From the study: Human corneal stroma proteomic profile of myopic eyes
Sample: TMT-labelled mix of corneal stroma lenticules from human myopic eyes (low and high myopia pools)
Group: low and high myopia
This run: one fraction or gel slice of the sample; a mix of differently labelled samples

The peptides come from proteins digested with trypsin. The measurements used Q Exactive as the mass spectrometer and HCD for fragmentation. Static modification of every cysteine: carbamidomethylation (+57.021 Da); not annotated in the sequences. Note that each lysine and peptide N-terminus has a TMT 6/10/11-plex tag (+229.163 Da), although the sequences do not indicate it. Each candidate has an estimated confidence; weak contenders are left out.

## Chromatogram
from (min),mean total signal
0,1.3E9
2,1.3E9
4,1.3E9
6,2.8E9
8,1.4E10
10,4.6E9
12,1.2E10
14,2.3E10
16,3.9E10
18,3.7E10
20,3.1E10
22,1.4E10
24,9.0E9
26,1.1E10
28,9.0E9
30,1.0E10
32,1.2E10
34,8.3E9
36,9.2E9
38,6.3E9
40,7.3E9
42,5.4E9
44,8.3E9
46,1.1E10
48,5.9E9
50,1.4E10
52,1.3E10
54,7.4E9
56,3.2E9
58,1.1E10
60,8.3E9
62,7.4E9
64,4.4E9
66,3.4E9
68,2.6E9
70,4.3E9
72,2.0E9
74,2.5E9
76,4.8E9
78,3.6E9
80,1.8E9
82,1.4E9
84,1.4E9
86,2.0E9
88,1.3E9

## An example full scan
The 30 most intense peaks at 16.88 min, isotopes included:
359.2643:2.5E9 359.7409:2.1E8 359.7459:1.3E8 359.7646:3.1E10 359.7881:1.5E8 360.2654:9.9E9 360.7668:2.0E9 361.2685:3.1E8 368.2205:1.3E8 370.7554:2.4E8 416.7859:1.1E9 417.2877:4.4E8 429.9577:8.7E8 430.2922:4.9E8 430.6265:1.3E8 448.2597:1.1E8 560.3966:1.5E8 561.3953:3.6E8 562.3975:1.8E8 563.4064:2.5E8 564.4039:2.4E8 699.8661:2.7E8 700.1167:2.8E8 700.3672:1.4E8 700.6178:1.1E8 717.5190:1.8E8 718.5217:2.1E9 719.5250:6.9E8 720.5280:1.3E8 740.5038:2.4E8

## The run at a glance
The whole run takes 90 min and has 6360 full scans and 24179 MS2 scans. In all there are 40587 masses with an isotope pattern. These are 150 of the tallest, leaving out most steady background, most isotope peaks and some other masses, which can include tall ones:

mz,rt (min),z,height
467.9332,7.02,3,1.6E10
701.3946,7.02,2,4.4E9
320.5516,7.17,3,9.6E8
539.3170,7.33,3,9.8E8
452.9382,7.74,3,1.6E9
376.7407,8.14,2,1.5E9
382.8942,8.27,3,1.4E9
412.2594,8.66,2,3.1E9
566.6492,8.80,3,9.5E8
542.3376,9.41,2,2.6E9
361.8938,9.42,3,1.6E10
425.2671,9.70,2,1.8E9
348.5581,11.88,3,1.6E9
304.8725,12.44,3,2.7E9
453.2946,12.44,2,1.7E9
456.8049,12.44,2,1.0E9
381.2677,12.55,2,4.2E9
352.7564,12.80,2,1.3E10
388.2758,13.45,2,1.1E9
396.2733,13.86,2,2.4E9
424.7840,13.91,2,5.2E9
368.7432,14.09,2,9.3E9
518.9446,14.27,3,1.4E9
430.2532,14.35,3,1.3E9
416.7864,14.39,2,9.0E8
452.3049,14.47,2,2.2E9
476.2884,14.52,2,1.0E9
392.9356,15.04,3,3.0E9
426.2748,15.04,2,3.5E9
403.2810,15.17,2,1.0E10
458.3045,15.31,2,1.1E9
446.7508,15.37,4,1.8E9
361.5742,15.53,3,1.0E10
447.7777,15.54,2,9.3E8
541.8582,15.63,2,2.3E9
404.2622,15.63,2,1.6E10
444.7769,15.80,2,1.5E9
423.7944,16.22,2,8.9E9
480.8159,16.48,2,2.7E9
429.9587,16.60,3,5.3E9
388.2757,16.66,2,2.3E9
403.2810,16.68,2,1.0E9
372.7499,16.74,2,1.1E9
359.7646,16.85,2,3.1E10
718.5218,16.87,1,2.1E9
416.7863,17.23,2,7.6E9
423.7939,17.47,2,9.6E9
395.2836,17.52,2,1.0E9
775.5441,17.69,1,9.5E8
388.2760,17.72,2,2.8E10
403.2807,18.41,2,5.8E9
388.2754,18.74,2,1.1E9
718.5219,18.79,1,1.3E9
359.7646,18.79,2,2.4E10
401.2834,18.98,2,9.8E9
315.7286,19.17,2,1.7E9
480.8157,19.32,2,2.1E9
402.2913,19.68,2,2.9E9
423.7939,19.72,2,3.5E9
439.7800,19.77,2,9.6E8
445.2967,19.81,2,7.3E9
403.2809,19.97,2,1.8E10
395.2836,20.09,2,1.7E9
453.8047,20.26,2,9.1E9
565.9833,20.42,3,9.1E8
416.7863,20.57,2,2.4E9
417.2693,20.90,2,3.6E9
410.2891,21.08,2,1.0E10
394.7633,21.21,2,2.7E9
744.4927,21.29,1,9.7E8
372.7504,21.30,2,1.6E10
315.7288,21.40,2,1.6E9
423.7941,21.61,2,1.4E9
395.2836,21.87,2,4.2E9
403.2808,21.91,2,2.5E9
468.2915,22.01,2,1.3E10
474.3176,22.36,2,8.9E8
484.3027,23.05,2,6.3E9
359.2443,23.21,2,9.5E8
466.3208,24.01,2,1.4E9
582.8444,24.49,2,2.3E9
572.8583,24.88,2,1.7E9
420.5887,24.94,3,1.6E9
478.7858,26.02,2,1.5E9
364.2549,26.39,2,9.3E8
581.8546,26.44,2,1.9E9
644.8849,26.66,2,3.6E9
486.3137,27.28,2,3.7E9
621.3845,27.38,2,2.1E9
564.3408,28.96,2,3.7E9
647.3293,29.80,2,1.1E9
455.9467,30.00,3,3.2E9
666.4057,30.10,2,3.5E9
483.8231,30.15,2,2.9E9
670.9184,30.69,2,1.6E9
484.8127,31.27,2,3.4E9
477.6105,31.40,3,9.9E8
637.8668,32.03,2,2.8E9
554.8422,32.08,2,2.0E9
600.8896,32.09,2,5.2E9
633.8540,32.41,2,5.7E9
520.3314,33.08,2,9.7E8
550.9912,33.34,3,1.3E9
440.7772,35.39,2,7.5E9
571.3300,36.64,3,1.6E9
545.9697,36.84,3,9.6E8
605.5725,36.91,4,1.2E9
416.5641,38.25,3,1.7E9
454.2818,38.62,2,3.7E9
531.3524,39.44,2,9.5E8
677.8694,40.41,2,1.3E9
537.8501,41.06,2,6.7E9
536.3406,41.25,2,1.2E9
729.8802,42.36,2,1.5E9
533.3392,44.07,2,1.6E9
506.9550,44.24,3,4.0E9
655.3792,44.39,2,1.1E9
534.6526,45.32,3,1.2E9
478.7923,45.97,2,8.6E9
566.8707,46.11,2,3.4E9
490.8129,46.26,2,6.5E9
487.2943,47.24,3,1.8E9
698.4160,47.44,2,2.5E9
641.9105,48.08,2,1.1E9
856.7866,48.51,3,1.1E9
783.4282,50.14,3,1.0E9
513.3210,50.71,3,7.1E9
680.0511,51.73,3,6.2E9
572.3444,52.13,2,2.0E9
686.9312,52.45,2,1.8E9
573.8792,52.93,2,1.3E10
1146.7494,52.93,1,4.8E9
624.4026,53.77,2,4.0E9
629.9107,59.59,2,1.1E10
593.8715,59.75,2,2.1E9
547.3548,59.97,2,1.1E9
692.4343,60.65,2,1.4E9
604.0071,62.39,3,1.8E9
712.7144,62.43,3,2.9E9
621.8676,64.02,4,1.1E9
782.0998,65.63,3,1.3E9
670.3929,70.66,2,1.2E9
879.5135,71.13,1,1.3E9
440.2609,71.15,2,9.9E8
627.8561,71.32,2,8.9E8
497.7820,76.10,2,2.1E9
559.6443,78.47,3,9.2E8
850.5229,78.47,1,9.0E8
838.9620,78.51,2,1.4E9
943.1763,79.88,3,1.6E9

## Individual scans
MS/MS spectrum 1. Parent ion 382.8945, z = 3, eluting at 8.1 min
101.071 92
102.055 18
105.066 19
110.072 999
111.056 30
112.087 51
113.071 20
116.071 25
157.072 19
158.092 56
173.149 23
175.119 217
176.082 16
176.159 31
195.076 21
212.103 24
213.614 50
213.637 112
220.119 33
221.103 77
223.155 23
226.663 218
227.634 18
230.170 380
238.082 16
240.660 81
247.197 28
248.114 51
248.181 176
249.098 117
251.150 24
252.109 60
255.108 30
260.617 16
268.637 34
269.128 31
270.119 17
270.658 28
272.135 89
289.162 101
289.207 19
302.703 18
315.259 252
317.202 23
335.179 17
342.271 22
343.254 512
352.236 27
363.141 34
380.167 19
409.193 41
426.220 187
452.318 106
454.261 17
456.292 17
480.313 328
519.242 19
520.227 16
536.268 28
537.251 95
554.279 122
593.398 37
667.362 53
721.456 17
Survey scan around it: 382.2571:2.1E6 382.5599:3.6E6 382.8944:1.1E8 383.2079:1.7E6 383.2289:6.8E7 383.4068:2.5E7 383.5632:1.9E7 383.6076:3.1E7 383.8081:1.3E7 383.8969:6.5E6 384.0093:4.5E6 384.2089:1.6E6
Matches:
1) IHLQHNR | 99%
Marked peaks:
101.07 imm Q
110.07 imm H
112.09 imm R-NH3
158.09 y1-NH3
175.12 y1
213.61 y3++
223.16 int HL-CO
230.17 tag ion
240.66 b2++
251.15 int HL
252.11 int HN
269.13 y4-NH3++
272.14 y2-NH3
289.16 y2
315.26 a1
343.25 b1
380.17 int QHN
409.19 y3-NH3
426.22 y3
452.32 a2
480.31 b2
536.27 y4-H2O
537.25 y4-NH3
554.28 y4
593.40 b3
667.36 y5
721.46 b4

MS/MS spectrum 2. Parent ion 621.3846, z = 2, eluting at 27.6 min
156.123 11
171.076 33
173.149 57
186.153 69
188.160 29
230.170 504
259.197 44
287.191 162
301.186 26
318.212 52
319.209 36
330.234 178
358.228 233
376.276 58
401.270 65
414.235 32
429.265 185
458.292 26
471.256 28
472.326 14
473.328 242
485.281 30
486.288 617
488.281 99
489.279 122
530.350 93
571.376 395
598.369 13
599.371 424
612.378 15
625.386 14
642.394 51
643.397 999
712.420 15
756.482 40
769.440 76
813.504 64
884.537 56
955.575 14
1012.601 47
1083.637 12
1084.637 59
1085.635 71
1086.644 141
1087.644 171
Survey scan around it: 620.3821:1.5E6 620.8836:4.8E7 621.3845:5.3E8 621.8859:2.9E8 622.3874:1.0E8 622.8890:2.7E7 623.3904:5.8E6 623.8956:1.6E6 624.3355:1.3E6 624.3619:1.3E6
Matches:
1) GAAGLP[Oxidation]GPK | 90%
Marked peaks:
171.08 int P[Oxidation]G
230.17 tag ion
259.20 a1
287.19 b1
330.23 a2
358.23 b2
376.28 y1
401.27 a3
429.27 b3
458.29 a4
473.33 y2
486.29 b4
530.35 y3
571.38 a5
599.37 b5
612.38 p-H2O++
625.39 y4-H2O
643.40 y4
712.42 b6
756.48 y5
769.44 b7
813.50 y6
884.54 y7
955.58 y8

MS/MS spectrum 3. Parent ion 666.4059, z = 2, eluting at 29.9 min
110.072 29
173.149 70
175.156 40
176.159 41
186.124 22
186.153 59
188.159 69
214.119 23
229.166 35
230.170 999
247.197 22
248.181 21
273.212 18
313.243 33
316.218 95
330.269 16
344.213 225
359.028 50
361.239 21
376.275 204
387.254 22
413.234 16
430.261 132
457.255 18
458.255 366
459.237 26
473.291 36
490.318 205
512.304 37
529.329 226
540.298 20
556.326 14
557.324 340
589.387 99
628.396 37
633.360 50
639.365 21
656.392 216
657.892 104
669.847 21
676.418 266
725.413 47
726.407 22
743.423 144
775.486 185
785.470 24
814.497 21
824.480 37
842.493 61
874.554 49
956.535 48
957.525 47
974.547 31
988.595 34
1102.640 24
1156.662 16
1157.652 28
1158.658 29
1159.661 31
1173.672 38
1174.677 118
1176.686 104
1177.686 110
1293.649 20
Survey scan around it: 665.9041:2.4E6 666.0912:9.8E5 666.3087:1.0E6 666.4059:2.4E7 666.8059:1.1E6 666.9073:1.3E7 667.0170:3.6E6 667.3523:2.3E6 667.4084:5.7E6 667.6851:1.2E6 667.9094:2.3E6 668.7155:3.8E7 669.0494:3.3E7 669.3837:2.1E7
Matches:
1) NNVVSVNK | 99%
Marked peaks:
186.12 int NV-CO
214.12 int NV
230.17 tag ion
316.22 a1
344.21 b1
376.28 y1
430.26 a2
458.26 b2
473.29 y2-NH3
490.32 y2
529.33 a3
540.30 b3-NH3
557.32 b3
589.39 y3
628.40 a4
639.37 b4-NH3
656.39 b4
657.89 p-NH3++
676.42 y4
725.41 b5-H2O
743.42 b5
775.49 y5
814.50 a6
824.48 b6-H2O
842.49 b6
874.55 y6
956.54 b7
988.60 y7

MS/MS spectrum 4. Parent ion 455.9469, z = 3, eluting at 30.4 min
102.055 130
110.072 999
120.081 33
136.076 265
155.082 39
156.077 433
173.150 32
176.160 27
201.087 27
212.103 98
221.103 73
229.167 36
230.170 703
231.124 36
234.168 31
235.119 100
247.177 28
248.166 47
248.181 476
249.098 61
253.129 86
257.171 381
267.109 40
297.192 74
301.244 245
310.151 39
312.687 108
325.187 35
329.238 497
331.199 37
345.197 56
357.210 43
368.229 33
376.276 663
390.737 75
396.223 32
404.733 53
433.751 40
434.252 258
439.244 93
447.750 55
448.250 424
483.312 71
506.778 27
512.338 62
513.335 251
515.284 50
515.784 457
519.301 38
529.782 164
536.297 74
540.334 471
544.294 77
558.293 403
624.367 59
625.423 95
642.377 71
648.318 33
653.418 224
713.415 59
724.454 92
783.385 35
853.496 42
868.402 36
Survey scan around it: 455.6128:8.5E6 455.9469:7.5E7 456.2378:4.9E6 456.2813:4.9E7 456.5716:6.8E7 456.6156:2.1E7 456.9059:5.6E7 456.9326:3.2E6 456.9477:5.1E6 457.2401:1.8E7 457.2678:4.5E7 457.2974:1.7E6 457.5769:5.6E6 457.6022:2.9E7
Matches:
1) VPGGLAEHK | 99%
Marked peaks:
102.06 imm E
110.07 imm H
155.08 int PG
201.09 int AE
212.10 int PGG
230.17 tag ion
249.10 int EH-H2O
257.17 y2++
267.11 int EH
301.24 a1
312.69 y3-H2O++
325.19 int PGGL
329.24 b1
357.21 y4++
376.28 y1
396.22 int PGGLA
433.75 y6-NH3++
483.31 b3
512.34 a4
513.34 y2
519.30 y8++
540.33 b4
624.37 y3-H2O
625.42 a5
642.38 y3
653.42 b5
713.42 y4
724.45 b6
853.50 b7

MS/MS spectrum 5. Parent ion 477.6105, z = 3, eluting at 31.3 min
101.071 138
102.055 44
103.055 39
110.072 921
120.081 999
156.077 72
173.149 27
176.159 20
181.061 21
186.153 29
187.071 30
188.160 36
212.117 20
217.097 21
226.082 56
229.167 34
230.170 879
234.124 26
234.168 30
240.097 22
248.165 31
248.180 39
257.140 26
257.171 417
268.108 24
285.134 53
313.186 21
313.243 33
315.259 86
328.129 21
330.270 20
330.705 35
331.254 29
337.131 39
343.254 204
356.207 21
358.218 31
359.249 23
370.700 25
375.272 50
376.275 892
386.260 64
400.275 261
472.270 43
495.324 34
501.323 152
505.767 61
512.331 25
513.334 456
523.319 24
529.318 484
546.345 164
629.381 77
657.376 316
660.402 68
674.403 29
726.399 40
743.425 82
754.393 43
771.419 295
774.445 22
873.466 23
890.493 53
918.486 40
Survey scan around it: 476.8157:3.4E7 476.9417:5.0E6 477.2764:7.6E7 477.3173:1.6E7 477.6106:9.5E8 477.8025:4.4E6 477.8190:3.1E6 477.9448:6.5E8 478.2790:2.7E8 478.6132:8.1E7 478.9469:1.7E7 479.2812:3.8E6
Matches:
1) LGEQNFHK | 99%
Marked peaks:
101.07 imm Q
102.06 imm E
110.07 imm H
120.08 imm F
187.07 int GE
230.17 tag ion
257.14 int FH-CO
257.17 y2++
285.13 int FH
315.26 a1
330.71 y3++
343.25 b1
359.25 y1-NH3
376.28 y1
400.28 b2
495.32 y2-H2O
501.32 a3
513.33 y2
529.32 b3
629.38 a4
657.38 b4
660.40 y3
743.43 a5
754.39 b5-NH3
771.42 b5
774.45 y4
890.49 a6
918.49 b6

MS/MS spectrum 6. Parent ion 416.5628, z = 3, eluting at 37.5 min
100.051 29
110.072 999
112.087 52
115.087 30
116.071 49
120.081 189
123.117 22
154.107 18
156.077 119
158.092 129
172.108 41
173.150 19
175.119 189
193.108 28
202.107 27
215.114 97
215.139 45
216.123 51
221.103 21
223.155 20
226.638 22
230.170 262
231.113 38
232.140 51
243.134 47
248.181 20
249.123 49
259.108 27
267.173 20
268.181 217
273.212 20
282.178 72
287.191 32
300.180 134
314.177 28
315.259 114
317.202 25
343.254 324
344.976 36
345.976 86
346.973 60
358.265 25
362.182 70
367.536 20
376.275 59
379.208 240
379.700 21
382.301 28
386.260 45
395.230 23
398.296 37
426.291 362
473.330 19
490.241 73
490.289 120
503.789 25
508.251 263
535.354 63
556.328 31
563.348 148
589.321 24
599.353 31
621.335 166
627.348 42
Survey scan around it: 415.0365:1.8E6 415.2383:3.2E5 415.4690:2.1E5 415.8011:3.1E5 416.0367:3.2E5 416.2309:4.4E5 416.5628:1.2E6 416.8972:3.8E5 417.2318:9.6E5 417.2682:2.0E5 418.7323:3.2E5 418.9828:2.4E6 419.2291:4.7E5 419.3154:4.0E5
Matches:
1) LM[Oxidation]HLEFGR | 99%
Marked peaks:
110.07 imm H
112.09 imm R-NH3
120.08 imm F
158.09 y1-NH3
175.12 y1
215.11 y2-NH3
215.14 int LE-CO
230.17 tag ion
232.14 y2
243.13 int LE
314.18 b3++
315.26 a1
343.25 b1
362.18 y3-NH3
379.21 y3
379.70 y6++
395.23 p-CH4SO+++
426.29 b2-CH4SO
490.24 y4-H2O
490.29 b2
508.25 y4
563.35 b3-CH4SO
599.35 a3
621.34 y5
627.35 b3

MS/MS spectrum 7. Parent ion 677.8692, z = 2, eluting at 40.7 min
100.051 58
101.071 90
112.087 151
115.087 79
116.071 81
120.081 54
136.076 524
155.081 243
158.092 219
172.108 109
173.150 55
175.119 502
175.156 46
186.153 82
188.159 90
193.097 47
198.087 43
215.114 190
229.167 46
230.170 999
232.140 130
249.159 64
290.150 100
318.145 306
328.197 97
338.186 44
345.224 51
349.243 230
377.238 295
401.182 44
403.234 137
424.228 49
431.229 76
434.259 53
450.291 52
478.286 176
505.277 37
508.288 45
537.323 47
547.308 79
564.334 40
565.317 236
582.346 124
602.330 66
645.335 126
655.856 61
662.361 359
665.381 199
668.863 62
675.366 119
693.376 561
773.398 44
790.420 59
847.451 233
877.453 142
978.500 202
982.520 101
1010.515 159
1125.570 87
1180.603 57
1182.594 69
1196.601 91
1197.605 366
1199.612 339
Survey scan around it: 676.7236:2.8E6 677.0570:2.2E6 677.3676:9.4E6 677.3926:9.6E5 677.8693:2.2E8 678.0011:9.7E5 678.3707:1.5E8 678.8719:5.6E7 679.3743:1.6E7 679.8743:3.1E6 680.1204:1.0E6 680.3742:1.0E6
Matches:
1) FTSQPGYIGR | 99%
Marked peaks:
101.07 imm Q
112.09 imm R-NH3
120.08 imm F
136.08 imm Y
155.08 int PG
158.09 y1-NH3
175.12 y1
215.11 y2-NH3
230.17 tag ion
232.14 y2
318.15 int PGY
328.20 y3-NH3
345.22 y3
349.24 a1
377.24 b1
431.23 int PGYI
450.29 a2
478.29 b2
508.29 y4
537.32 a3
547.31 b3-H2O
565.32 b3
645.34 y6-NH3
662.36 y6
665.38 a4
668.86 p-H2O++
675.37 b4-H2O
693.38 b4
773.40 b5-NH3
847.45 b6
877.45 y8
978.50 y9
982.52 a7
1010.52 b7

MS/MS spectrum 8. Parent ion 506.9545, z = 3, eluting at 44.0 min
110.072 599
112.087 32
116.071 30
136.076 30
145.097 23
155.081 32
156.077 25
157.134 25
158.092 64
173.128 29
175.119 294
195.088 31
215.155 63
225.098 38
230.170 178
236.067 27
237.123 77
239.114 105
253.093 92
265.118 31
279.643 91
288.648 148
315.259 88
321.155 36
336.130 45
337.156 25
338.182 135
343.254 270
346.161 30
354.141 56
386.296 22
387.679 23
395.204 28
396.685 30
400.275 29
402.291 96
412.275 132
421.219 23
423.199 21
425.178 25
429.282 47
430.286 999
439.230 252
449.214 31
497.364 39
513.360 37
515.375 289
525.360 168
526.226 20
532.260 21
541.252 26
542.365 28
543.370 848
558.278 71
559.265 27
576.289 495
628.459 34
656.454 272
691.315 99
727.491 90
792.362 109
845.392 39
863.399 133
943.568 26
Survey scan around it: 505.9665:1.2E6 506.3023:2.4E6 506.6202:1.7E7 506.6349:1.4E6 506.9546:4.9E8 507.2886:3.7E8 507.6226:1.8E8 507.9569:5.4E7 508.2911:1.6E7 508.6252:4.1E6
Matches:
1) LSIIATDHTYR | 99%
Marked peaks:
110.07 imm H
112.09 imm R-NH3
136.08 imm Y
158.09 y1-NH3
175.12 y1
225.10 int DH-CO
230.17 tag ion
237.12 int TY-CO
239.11 int HT
253.09 int DH
265.12 int TY
279.64 y4-H2O++
288.65 y4++
315.26 a1
321.16 y2-NH3
336.13 int TDH-H2O
337.16 y5-H2O++
338.18 y2
343.25 b1
346.16 y5++
354.14 int TDH
387.68 y6-H2O++
396.69 y6++
402.29 a2
412.28 b2-H2O
421.22 y3-H2O
423.20 y7-H2O++
425.18 int ATDH
430.29 b2
439.23 y3
515.38 a3
525.36 b3-H2O
543.37 b3
558.28 y4-H2O
559.27 y4-NH3
576.29 y4
628.46 a4
656.45 b4
691.32 y5
727.49 b5
792.36 y6
845.39 y7-H2O
863.40 y7
943.57 b7

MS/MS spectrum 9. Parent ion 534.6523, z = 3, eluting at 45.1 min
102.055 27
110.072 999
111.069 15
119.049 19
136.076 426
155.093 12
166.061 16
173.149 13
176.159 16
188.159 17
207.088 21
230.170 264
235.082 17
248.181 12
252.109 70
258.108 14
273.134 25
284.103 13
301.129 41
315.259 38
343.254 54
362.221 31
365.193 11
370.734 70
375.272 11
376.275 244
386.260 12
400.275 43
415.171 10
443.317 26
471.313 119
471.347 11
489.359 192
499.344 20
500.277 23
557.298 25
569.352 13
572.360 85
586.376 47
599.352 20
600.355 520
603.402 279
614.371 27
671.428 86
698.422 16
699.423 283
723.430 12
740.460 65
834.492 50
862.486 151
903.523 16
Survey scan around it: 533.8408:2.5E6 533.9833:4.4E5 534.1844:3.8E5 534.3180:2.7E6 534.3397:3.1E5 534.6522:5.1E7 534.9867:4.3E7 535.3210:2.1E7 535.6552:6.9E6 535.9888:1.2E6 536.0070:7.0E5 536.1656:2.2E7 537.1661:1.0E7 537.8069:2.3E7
Matches:
1) IGAEVYHNLK | 99%
Marked peaks:
102.06 imm E
110.07 imm H
136.08 imm Y
230.17 tag ion
252.11 int HN
258.11 int GAE
273.13 int YH-CO
301.13 int YH
315.26 a1
343.25 b1
362.22 y4-NH3++
365.19 int HNL
370.73 y4++
376.28 y1
400.28 b2
415.17 int YHN
443.32 a3
471.31 b3
471.35 y2-H2O
489.36 y2
500.28 b7++
557.30 b8++
572.36 a4
586.38 y3-NH3
600.36 b4
603.40 y3
671.43 a5
699.42 b5
723.43 y4-NH3
740.46 y4
834.49 a6
862.49 b6
903.52 y5

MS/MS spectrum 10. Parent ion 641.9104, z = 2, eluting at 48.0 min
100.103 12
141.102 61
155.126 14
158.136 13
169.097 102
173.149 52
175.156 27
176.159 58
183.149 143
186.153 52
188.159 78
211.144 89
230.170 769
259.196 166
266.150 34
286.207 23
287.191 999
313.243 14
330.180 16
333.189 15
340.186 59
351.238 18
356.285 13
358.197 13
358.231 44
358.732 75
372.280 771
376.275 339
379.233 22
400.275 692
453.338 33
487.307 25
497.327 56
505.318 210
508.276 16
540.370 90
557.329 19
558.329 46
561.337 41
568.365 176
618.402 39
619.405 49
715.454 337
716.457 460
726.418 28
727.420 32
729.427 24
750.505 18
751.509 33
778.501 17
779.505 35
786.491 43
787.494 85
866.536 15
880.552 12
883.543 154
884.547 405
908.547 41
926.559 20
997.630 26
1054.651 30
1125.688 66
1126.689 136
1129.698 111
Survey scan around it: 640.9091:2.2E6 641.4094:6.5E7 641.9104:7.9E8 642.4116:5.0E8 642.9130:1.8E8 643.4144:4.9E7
Matches:
1) GLPAPIEK | 98%
Marked peaks:
141.10 int PA-CO
169.10 int PA
183.15 int LP-CO
211.14 int LP
230.17 tag ion
259.20 a1
266.15 int PAP
287.19 b1
340.19 int PIE
358.23 y4++
372.28 a2
376.28 y1
379.23 int LPAP
400.28 b2
487.31 y2-H2O
497.33 b3
505.32 y2
508.28 int PAPIE
540.37 a4
568.37 b4
618.40 y3
715.45 y4
750.51 a6
778.50 b6
786.49 y5
883.54 y6

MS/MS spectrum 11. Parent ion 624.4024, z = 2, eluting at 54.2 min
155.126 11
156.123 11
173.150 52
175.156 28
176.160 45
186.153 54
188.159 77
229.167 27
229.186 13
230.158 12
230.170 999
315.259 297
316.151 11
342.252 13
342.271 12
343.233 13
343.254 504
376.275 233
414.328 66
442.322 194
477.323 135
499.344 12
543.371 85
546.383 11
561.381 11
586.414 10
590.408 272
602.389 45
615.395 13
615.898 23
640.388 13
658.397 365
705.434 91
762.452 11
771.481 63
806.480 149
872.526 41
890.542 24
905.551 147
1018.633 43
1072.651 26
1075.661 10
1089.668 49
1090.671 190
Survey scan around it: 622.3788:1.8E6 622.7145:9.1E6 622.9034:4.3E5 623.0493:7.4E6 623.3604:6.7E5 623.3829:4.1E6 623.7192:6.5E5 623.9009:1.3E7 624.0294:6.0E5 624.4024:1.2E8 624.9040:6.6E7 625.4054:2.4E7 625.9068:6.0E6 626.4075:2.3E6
Matches:
1) LVTDLTK | 98%
Marked peaks:
230.17 tag ion
315.26 a1
316.15 int VTD
343.25 b1
376.28 y1
414.33 a2
442.32 b2
477.32 y2
543.37 b3
590.41 y3
615.40 p-H2O++
640.39 b4-H2O
658.40 b4
705.43 y4
771.48 b5
806.48 y5
872.53 b6
905.55 y6

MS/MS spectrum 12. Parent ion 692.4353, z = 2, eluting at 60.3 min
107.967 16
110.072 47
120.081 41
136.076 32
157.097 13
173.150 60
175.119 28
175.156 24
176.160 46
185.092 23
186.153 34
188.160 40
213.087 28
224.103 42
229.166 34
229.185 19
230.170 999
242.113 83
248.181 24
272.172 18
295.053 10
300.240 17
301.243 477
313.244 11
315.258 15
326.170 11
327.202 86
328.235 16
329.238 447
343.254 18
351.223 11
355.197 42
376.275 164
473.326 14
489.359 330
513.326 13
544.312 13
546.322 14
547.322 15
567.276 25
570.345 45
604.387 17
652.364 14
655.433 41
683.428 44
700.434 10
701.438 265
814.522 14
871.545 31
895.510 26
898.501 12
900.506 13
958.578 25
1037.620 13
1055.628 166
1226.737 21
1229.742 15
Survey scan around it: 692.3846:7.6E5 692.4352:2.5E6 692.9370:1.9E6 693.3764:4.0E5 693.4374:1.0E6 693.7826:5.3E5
Matches:
1) VPSGLPDLK | 99%
Marked peaks:
157.10 int PS-CO
185.09 int PS
213.09 int PD
224.10 int PSG-H2O
230.17 tag ion
242.11 int PSG
301.24 a1
326.17 int LPD
329.24 b1
351.22 y4++
355.20 int PSGL
376.28 y1
489.36 y2
513.33 b3
567.28 int PSGLPD
570.35 b4
604.39 y3
655.43 a5
683.43 b5
701.44 y4
814.52 y5
871.55 y6
895.51 b7
958.58 y7
1037.62 y8-H2O
1055.63 y8

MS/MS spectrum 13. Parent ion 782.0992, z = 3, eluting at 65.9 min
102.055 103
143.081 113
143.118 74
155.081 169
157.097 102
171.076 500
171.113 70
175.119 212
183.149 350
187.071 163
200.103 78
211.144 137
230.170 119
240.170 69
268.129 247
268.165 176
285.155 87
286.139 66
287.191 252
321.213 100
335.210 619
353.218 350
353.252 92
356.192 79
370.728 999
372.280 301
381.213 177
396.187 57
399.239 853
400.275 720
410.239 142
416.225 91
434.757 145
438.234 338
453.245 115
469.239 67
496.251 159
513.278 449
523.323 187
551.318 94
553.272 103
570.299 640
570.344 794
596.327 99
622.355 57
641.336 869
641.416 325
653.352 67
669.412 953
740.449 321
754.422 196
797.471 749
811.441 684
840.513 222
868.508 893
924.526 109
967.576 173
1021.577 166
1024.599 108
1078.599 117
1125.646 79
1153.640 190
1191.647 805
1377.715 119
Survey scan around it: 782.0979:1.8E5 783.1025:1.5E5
Matches:
1) GLP[Oxidation]GVAGAVGEP[Oxidation]GPLGIAGPP[Oxidation]GAR | 70%
Marked peaks:
102.06 imm E
143.08 int P[Oxidation]G-CO
143.12 int VA-CO
155.08 int GP
157.10 int GV
171.08 int P[Oxidation]G
171.11 int VA
175.12 y1
183.15 int PL-CO
187.07 int GE
200.10 y4-NH3++
211.14 int PL
230.17 tag ion
268.13 int P[Oxidation]GP
268.17 int GPL
285.16 int GVAG
286.14 int VGE
287.19 b1
372.28 a2
381.21 int P[Oxidation]GPL
400.28 b2
416.23 y4
438.23 int P[Oxidation]GPLG
469.24 int P[Oxidation]GVAGA
496.25 y5-NH3
513.28 y5
551.32 int P[Oxidation]GPLGI
553.27 y6-NH3
570.30 y6
570.34 b4
596.33 y13++
641.34 y7
641.42 a5
669.41 b5
740.45 b6
754.42 y8
797.47 b7
811.44 y9
840.51 a8
868.51 b8
924.53 y10
967.58 b9
1021.58 y11
1024.60 b10
1078.60 y12
1125.65 a11
1153.64 b11
1191.65 y13
1377.72 y15

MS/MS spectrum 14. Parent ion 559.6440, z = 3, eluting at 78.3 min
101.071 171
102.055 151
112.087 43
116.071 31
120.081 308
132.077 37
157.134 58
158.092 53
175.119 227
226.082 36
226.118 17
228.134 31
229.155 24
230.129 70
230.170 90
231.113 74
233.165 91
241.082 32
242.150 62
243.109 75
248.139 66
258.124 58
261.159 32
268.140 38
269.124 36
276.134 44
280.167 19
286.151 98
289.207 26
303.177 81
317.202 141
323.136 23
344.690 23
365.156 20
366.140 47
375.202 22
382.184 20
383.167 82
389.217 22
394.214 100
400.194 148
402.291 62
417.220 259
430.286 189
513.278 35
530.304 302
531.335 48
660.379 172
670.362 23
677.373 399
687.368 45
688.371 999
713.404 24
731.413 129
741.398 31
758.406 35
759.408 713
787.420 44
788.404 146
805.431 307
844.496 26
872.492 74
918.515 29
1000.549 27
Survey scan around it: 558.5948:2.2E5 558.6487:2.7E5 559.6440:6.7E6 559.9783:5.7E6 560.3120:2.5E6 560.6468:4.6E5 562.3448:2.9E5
Matches:
1) SLEEAIQFINQR | 99%
Marked peaks:
101.07 imm Q
102.06 imm E
112.09 imm R-NH3
120.08 imm F
158.09 y1-NH3
175.12 y1
228.13 int IN
230.17 tag ion
233.17 int FI-CO
242.15 int IQ
243.11 int NQ
248.14 int QF-CO
261.16 int FI
276.13 int QF
286.15 y2-NH3
289.21 a1
303.18 y2
317.20 b1
375.20 int FIN
389.22 int IQF
400.19 y3-NH3
402.29 a2
417.22 y3
430.29 b2
513.28 y4-NH3
530.30 y4
531.34 a3
660.38 a4
670.36 b4-H2O
677.37 y5
688.37 b4
731.41 a5
741.40 b5-H2O
759.41 b5
788.40 y6-NH3
805.43 y6
844.50 a6
872.49 b6
918.52 y7
1000.55 b7

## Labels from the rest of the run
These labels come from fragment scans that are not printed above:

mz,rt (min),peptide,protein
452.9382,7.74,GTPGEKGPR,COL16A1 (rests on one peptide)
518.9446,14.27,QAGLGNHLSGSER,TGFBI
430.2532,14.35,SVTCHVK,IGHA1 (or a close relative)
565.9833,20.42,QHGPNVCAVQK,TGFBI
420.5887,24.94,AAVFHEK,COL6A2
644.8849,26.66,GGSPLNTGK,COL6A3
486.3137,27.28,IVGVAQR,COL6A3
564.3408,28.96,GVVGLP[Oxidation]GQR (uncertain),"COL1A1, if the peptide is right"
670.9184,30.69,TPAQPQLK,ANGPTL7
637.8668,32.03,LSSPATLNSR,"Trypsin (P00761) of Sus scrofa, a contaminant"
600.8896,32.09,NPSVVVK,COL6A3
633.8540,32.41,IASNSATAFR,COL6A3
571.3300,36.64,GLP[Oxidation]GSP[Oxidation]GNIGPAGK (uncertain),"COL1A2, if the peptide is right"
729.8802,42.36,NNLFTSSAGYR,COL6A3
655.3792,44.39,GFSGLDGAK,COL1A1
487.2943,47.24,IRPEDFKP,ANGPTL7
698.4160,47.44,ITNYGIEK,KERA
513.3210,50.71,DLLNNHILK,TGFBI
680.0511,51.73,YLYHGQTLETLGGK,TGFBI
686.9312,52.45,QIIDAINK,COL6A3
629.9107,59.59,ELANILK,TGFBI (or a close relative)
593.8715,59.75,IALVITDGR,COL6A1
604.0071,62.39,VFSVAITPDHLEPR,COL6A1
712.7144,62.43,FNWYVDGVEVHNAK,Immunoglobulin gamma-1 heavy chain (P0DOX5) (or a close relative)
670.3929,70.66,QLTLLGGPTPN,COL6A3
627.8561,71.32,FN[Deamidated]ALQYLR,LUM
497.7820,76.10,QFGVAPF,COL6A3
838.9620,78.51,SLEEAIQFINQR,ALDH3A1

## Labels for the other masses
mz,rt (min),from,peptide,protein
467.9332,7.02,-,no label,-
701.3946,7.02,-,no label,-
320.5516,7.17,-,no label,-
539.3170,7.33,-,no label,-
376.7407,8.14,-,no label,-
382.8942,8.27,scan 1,IHLQHNR,LUM
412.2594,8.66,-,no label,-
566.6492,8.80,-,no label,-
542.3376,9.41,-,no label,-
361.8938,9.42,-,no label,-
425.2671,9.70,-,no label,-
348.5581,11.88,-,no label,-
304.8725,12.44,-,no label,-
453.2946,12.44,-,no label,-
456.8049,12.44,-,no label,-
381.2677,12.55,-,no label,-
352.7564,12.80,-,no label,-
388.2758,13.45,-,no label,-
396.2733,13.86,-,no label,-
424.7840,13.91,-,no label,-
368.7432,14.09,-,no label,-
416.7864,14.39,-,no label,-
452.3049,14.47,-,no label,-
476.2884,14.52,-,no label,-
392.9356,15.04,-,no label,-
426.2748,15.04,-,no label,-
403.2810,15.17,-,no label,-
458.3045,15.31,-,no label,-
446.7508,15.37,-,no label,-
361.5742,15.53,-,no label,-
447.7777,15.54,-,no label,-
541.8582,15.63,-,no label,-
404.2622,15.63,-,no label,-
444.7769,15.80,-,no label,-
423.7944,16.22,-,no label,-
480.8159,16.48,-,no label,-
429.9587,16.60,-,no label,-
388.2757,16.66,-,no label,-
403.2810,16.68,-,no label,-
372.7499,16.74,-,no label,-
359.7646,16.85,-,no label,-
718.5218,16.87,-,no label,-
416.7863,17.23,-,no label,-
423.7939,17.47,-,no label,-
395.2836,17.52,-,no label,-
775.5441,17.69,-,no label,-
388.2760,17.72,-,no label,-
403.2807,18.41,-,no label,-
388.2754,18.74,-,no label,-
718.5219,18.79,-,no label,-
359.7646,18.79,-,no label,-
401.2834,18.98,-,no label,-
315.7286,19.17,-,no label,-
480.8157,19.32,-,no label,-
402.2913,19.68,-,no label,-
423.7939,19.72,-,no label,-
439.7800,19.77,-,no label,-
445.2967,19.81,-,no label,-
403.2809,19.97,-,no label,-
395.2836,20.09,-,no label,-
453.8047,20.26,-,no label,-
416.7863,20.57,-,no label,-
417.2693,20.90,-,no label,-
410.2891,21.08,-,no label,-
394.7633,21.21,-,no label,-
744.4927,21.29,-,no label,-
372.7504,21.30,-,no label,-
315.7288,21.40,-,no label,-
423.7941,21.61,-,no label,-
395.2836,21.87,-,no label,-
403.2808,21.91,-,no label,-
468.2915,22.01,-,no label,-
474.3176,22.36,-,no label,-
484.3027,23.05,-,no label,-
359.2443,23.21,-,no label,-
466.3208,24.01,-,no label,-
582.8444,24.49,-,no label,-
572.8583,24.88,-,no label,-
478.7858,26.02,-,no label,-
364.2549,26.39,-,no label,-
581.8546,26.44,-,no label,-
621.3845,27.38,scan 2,GAAGLP[Oxidation]GPK,COL1A1
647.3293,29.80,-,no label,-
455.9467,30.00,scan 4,VPGGLAEHK,DCN
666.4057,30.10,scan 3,NNVVSVNK,TGFBI
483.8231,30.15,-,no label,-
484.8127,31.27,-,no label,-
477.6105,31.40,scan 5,LGEQNFHK,COL6A2
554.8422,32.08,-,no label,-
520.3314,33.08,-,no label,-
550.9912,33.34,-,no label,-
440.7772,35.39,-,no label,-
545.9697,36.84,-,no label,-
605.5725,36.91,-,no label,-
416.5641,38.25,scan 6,LM[Oxidation]HLEFGR,COL6A3
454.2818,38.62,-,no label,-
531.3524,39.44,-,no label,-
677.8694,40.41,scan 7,FTSQPGYIGR,MAMDC2
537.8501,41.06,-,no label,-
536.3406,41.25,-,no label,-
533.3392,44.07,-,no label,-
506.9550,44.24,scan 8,LSIIATDHTYR,COL6A1
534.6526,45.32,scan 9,IGAEVYHNLK,ENO1
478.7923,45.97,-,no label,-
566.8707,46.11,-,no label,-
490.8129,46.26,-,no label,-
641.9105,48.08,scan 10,GLPAPIEK,IGHG2 (or a close relative)
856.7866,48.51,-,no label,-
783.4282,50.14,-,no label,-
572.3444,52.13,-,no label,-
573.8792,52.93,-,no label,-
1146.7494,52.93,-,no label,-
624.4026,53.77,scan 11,LVTDLTK,ALB
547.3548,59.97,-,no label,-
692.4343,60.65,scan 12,VPSGLPDLK,BGN
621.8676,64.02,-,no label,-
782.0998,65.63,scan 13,GLP[Oxidation]GVAGAVGEP[Oxidation]GPLGIAGPP[Oxidation]GAR (uncertain),"COL1A2, if the peptide is right"
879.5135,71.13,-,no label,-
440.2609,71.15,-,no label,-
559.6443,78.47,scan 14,SLEEAIQFINQR,ALDH3A1
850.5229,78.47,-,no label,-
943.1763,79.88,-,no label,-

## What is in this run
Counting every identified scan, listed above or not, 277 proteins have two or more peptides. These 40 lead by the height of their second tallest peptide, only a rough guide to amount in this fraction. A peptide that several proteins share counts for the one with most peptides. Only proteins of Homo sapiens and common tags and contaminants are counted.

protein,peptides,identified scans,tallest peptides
"Transforming growth factor-beta-induced protein ig-h3 (TGFBI, Q15582)",52,228,1.1E10 7.1E9 6.2E9
"Collagen alpha-3(VI) chain (COL6A3, P12111)",116,242,5.7E9 5.2E9 3.7E9
Immunoglobulin gamma-1 heavy chain (P0DOX5),17,70,2.9E9 2.9E9 8.0E8
"Albumin (ALB, P02768)",38,75,4.0E9 2.5E9 3.3E8
"Collagen alpha-1(VI) chain (COL6A1, P12109)",47,105,4.0E9 2.1E9 1.8E9
"Collagen alpha-1(I) chain (COL1A1, P02452)",35,84,3.7E9 2.1E9 1.1E9
"Angiopoietin-related protein 7 (ANGPTL7, O43827)",10,24,1.8E9 1.6E9 8.2E8
"Collagen alpha-2(I) chain (COL1A2, P08123)",30,60,1.6E9 1.3E9 6.2E8
"Collagen alpha-2(VI) chain (COL6A2, P12110)",31,65,1.6E9 9.9E8 1.1E8
"Lumican (LUM, P51884)",20,89,1.4E9 8.9E8 7.9E8
"Decorin (DCN, P07585)",22,51,3.2E9 6.4E8 3.6E8
"Aldehyde dehydrogenase, dimeric NADP-preferring (ALDH3A1, P30838)",19,40,1.4E9 6.4E8 4.1E8
"Vimentin (VIM, P08670)",14,21,7.3E8 6.3E8 8.4E7
"Keratocan (KERA, O60938)",26,66,2.5E9 5.8E8 4.2E8
"Collagen alpha-1(XII) chain (COL12A1, Q99715)",61,102,8.1E8 5.3E8 2.6E8
"Immunoglobulin heavy constant gamma 2 (IGHG2, P01859)",11,29,1.1E9 4.8E8 3.1E8
"Alpha-enolase (ENO1, P06733)",10,24,1.2E9 4.4E8 1.4E8
"Immunoglobulin heavy constant alpha 1 (IGHA1, P01876)",10,16,1.3E9 4.2E8 1.5E7
"Biglycan (BGN, P21810)",11,31,1.4E9 3.2E8 2.0E8
Immunoglobulin kappa light chain (P0DOX7),6,33,8.3E8 3.0E8 1.2E8
"MAM domain-containing protein 2 (MAMDC2, Q7Z304)",23,40,1.3E9 2.9E8 2.4E8
"Prostaglandin-H2 D-isomerase (PTGDS, P41222)",5,7,3.0E8 2.9E8 1.5E7
"Complement C3 (C3, P01024)",30,43,8.8E8 2.7E8 1.5E8
"Histone H1.4 (H1-4, P10412) (or a close relative)",3,6,2.5E8 2.3E8 1.0E7
Immunoglobulin lambda-1 light chain (P0DOX8) (or a close relative),8,18,1.6E9 1.9E8 2.0E7
"Complement factor B (CFB, P00751)",6,10,2.3E8 1.8E8 1.1E8
"Gelsolin (GSN, P06396)",14,20,3.0E8 1.4E8 4.9E7
"Immunoglobulin kappa variable 3-20 (IGKV3-20, P01619)",5,8,2.8E8 1.4E8 1.5E7
"Annexin A2 (ANXA2, P07355)",9,16,4.6E8 1.2E8 5.1E7
"Collagen alpha-2(V) chain (COL5A2, P05997)",8,9,2.0E8 1.2E8 2.1E7
"Glyceraldehyde-3-phosphate dehydrogenase (GAPDH, P04406)",11,20,3.4E8 1.1E8 6.5E7
"Pigment epithelium-derived factor (SERPINF1, P36955)",8,12,3.5E8 1.0E8 4.4E7
"Collagen alpha-1(III) chain (COL3A1, P02461)",7,12,1.1E8 1.0E8 3.0E7
"Collagen alpha-1(V) chain (COL5A1, P20908)",5,8,2.1E8 1.0E8 2.3E7
"Coagulation factor XIII A chain (F13A1, P00488)",5,6,1.1E8 1.0E8 3.3E7
"Tubulin beta chain (TUBB, P07437)",3,4,1.1E8 8.4E7 3.4E6
"Prolargin (PRELP, P51888)",6,7,2.2E8 7.9E7 4.9E7
"Serotransferrin (TF, P02787)",23,33,7.9E7 7.7E7 4.5E7
"Plasma protease C1 inhibitor (SERPING1, P05155)",6,6,1.5E8 7.5E7 1.2E7
"Actin, cytoplasmic 2 (ACTG1, P63261) (or a close relative)",5,13,8.7E7 6.4E7 4.0E7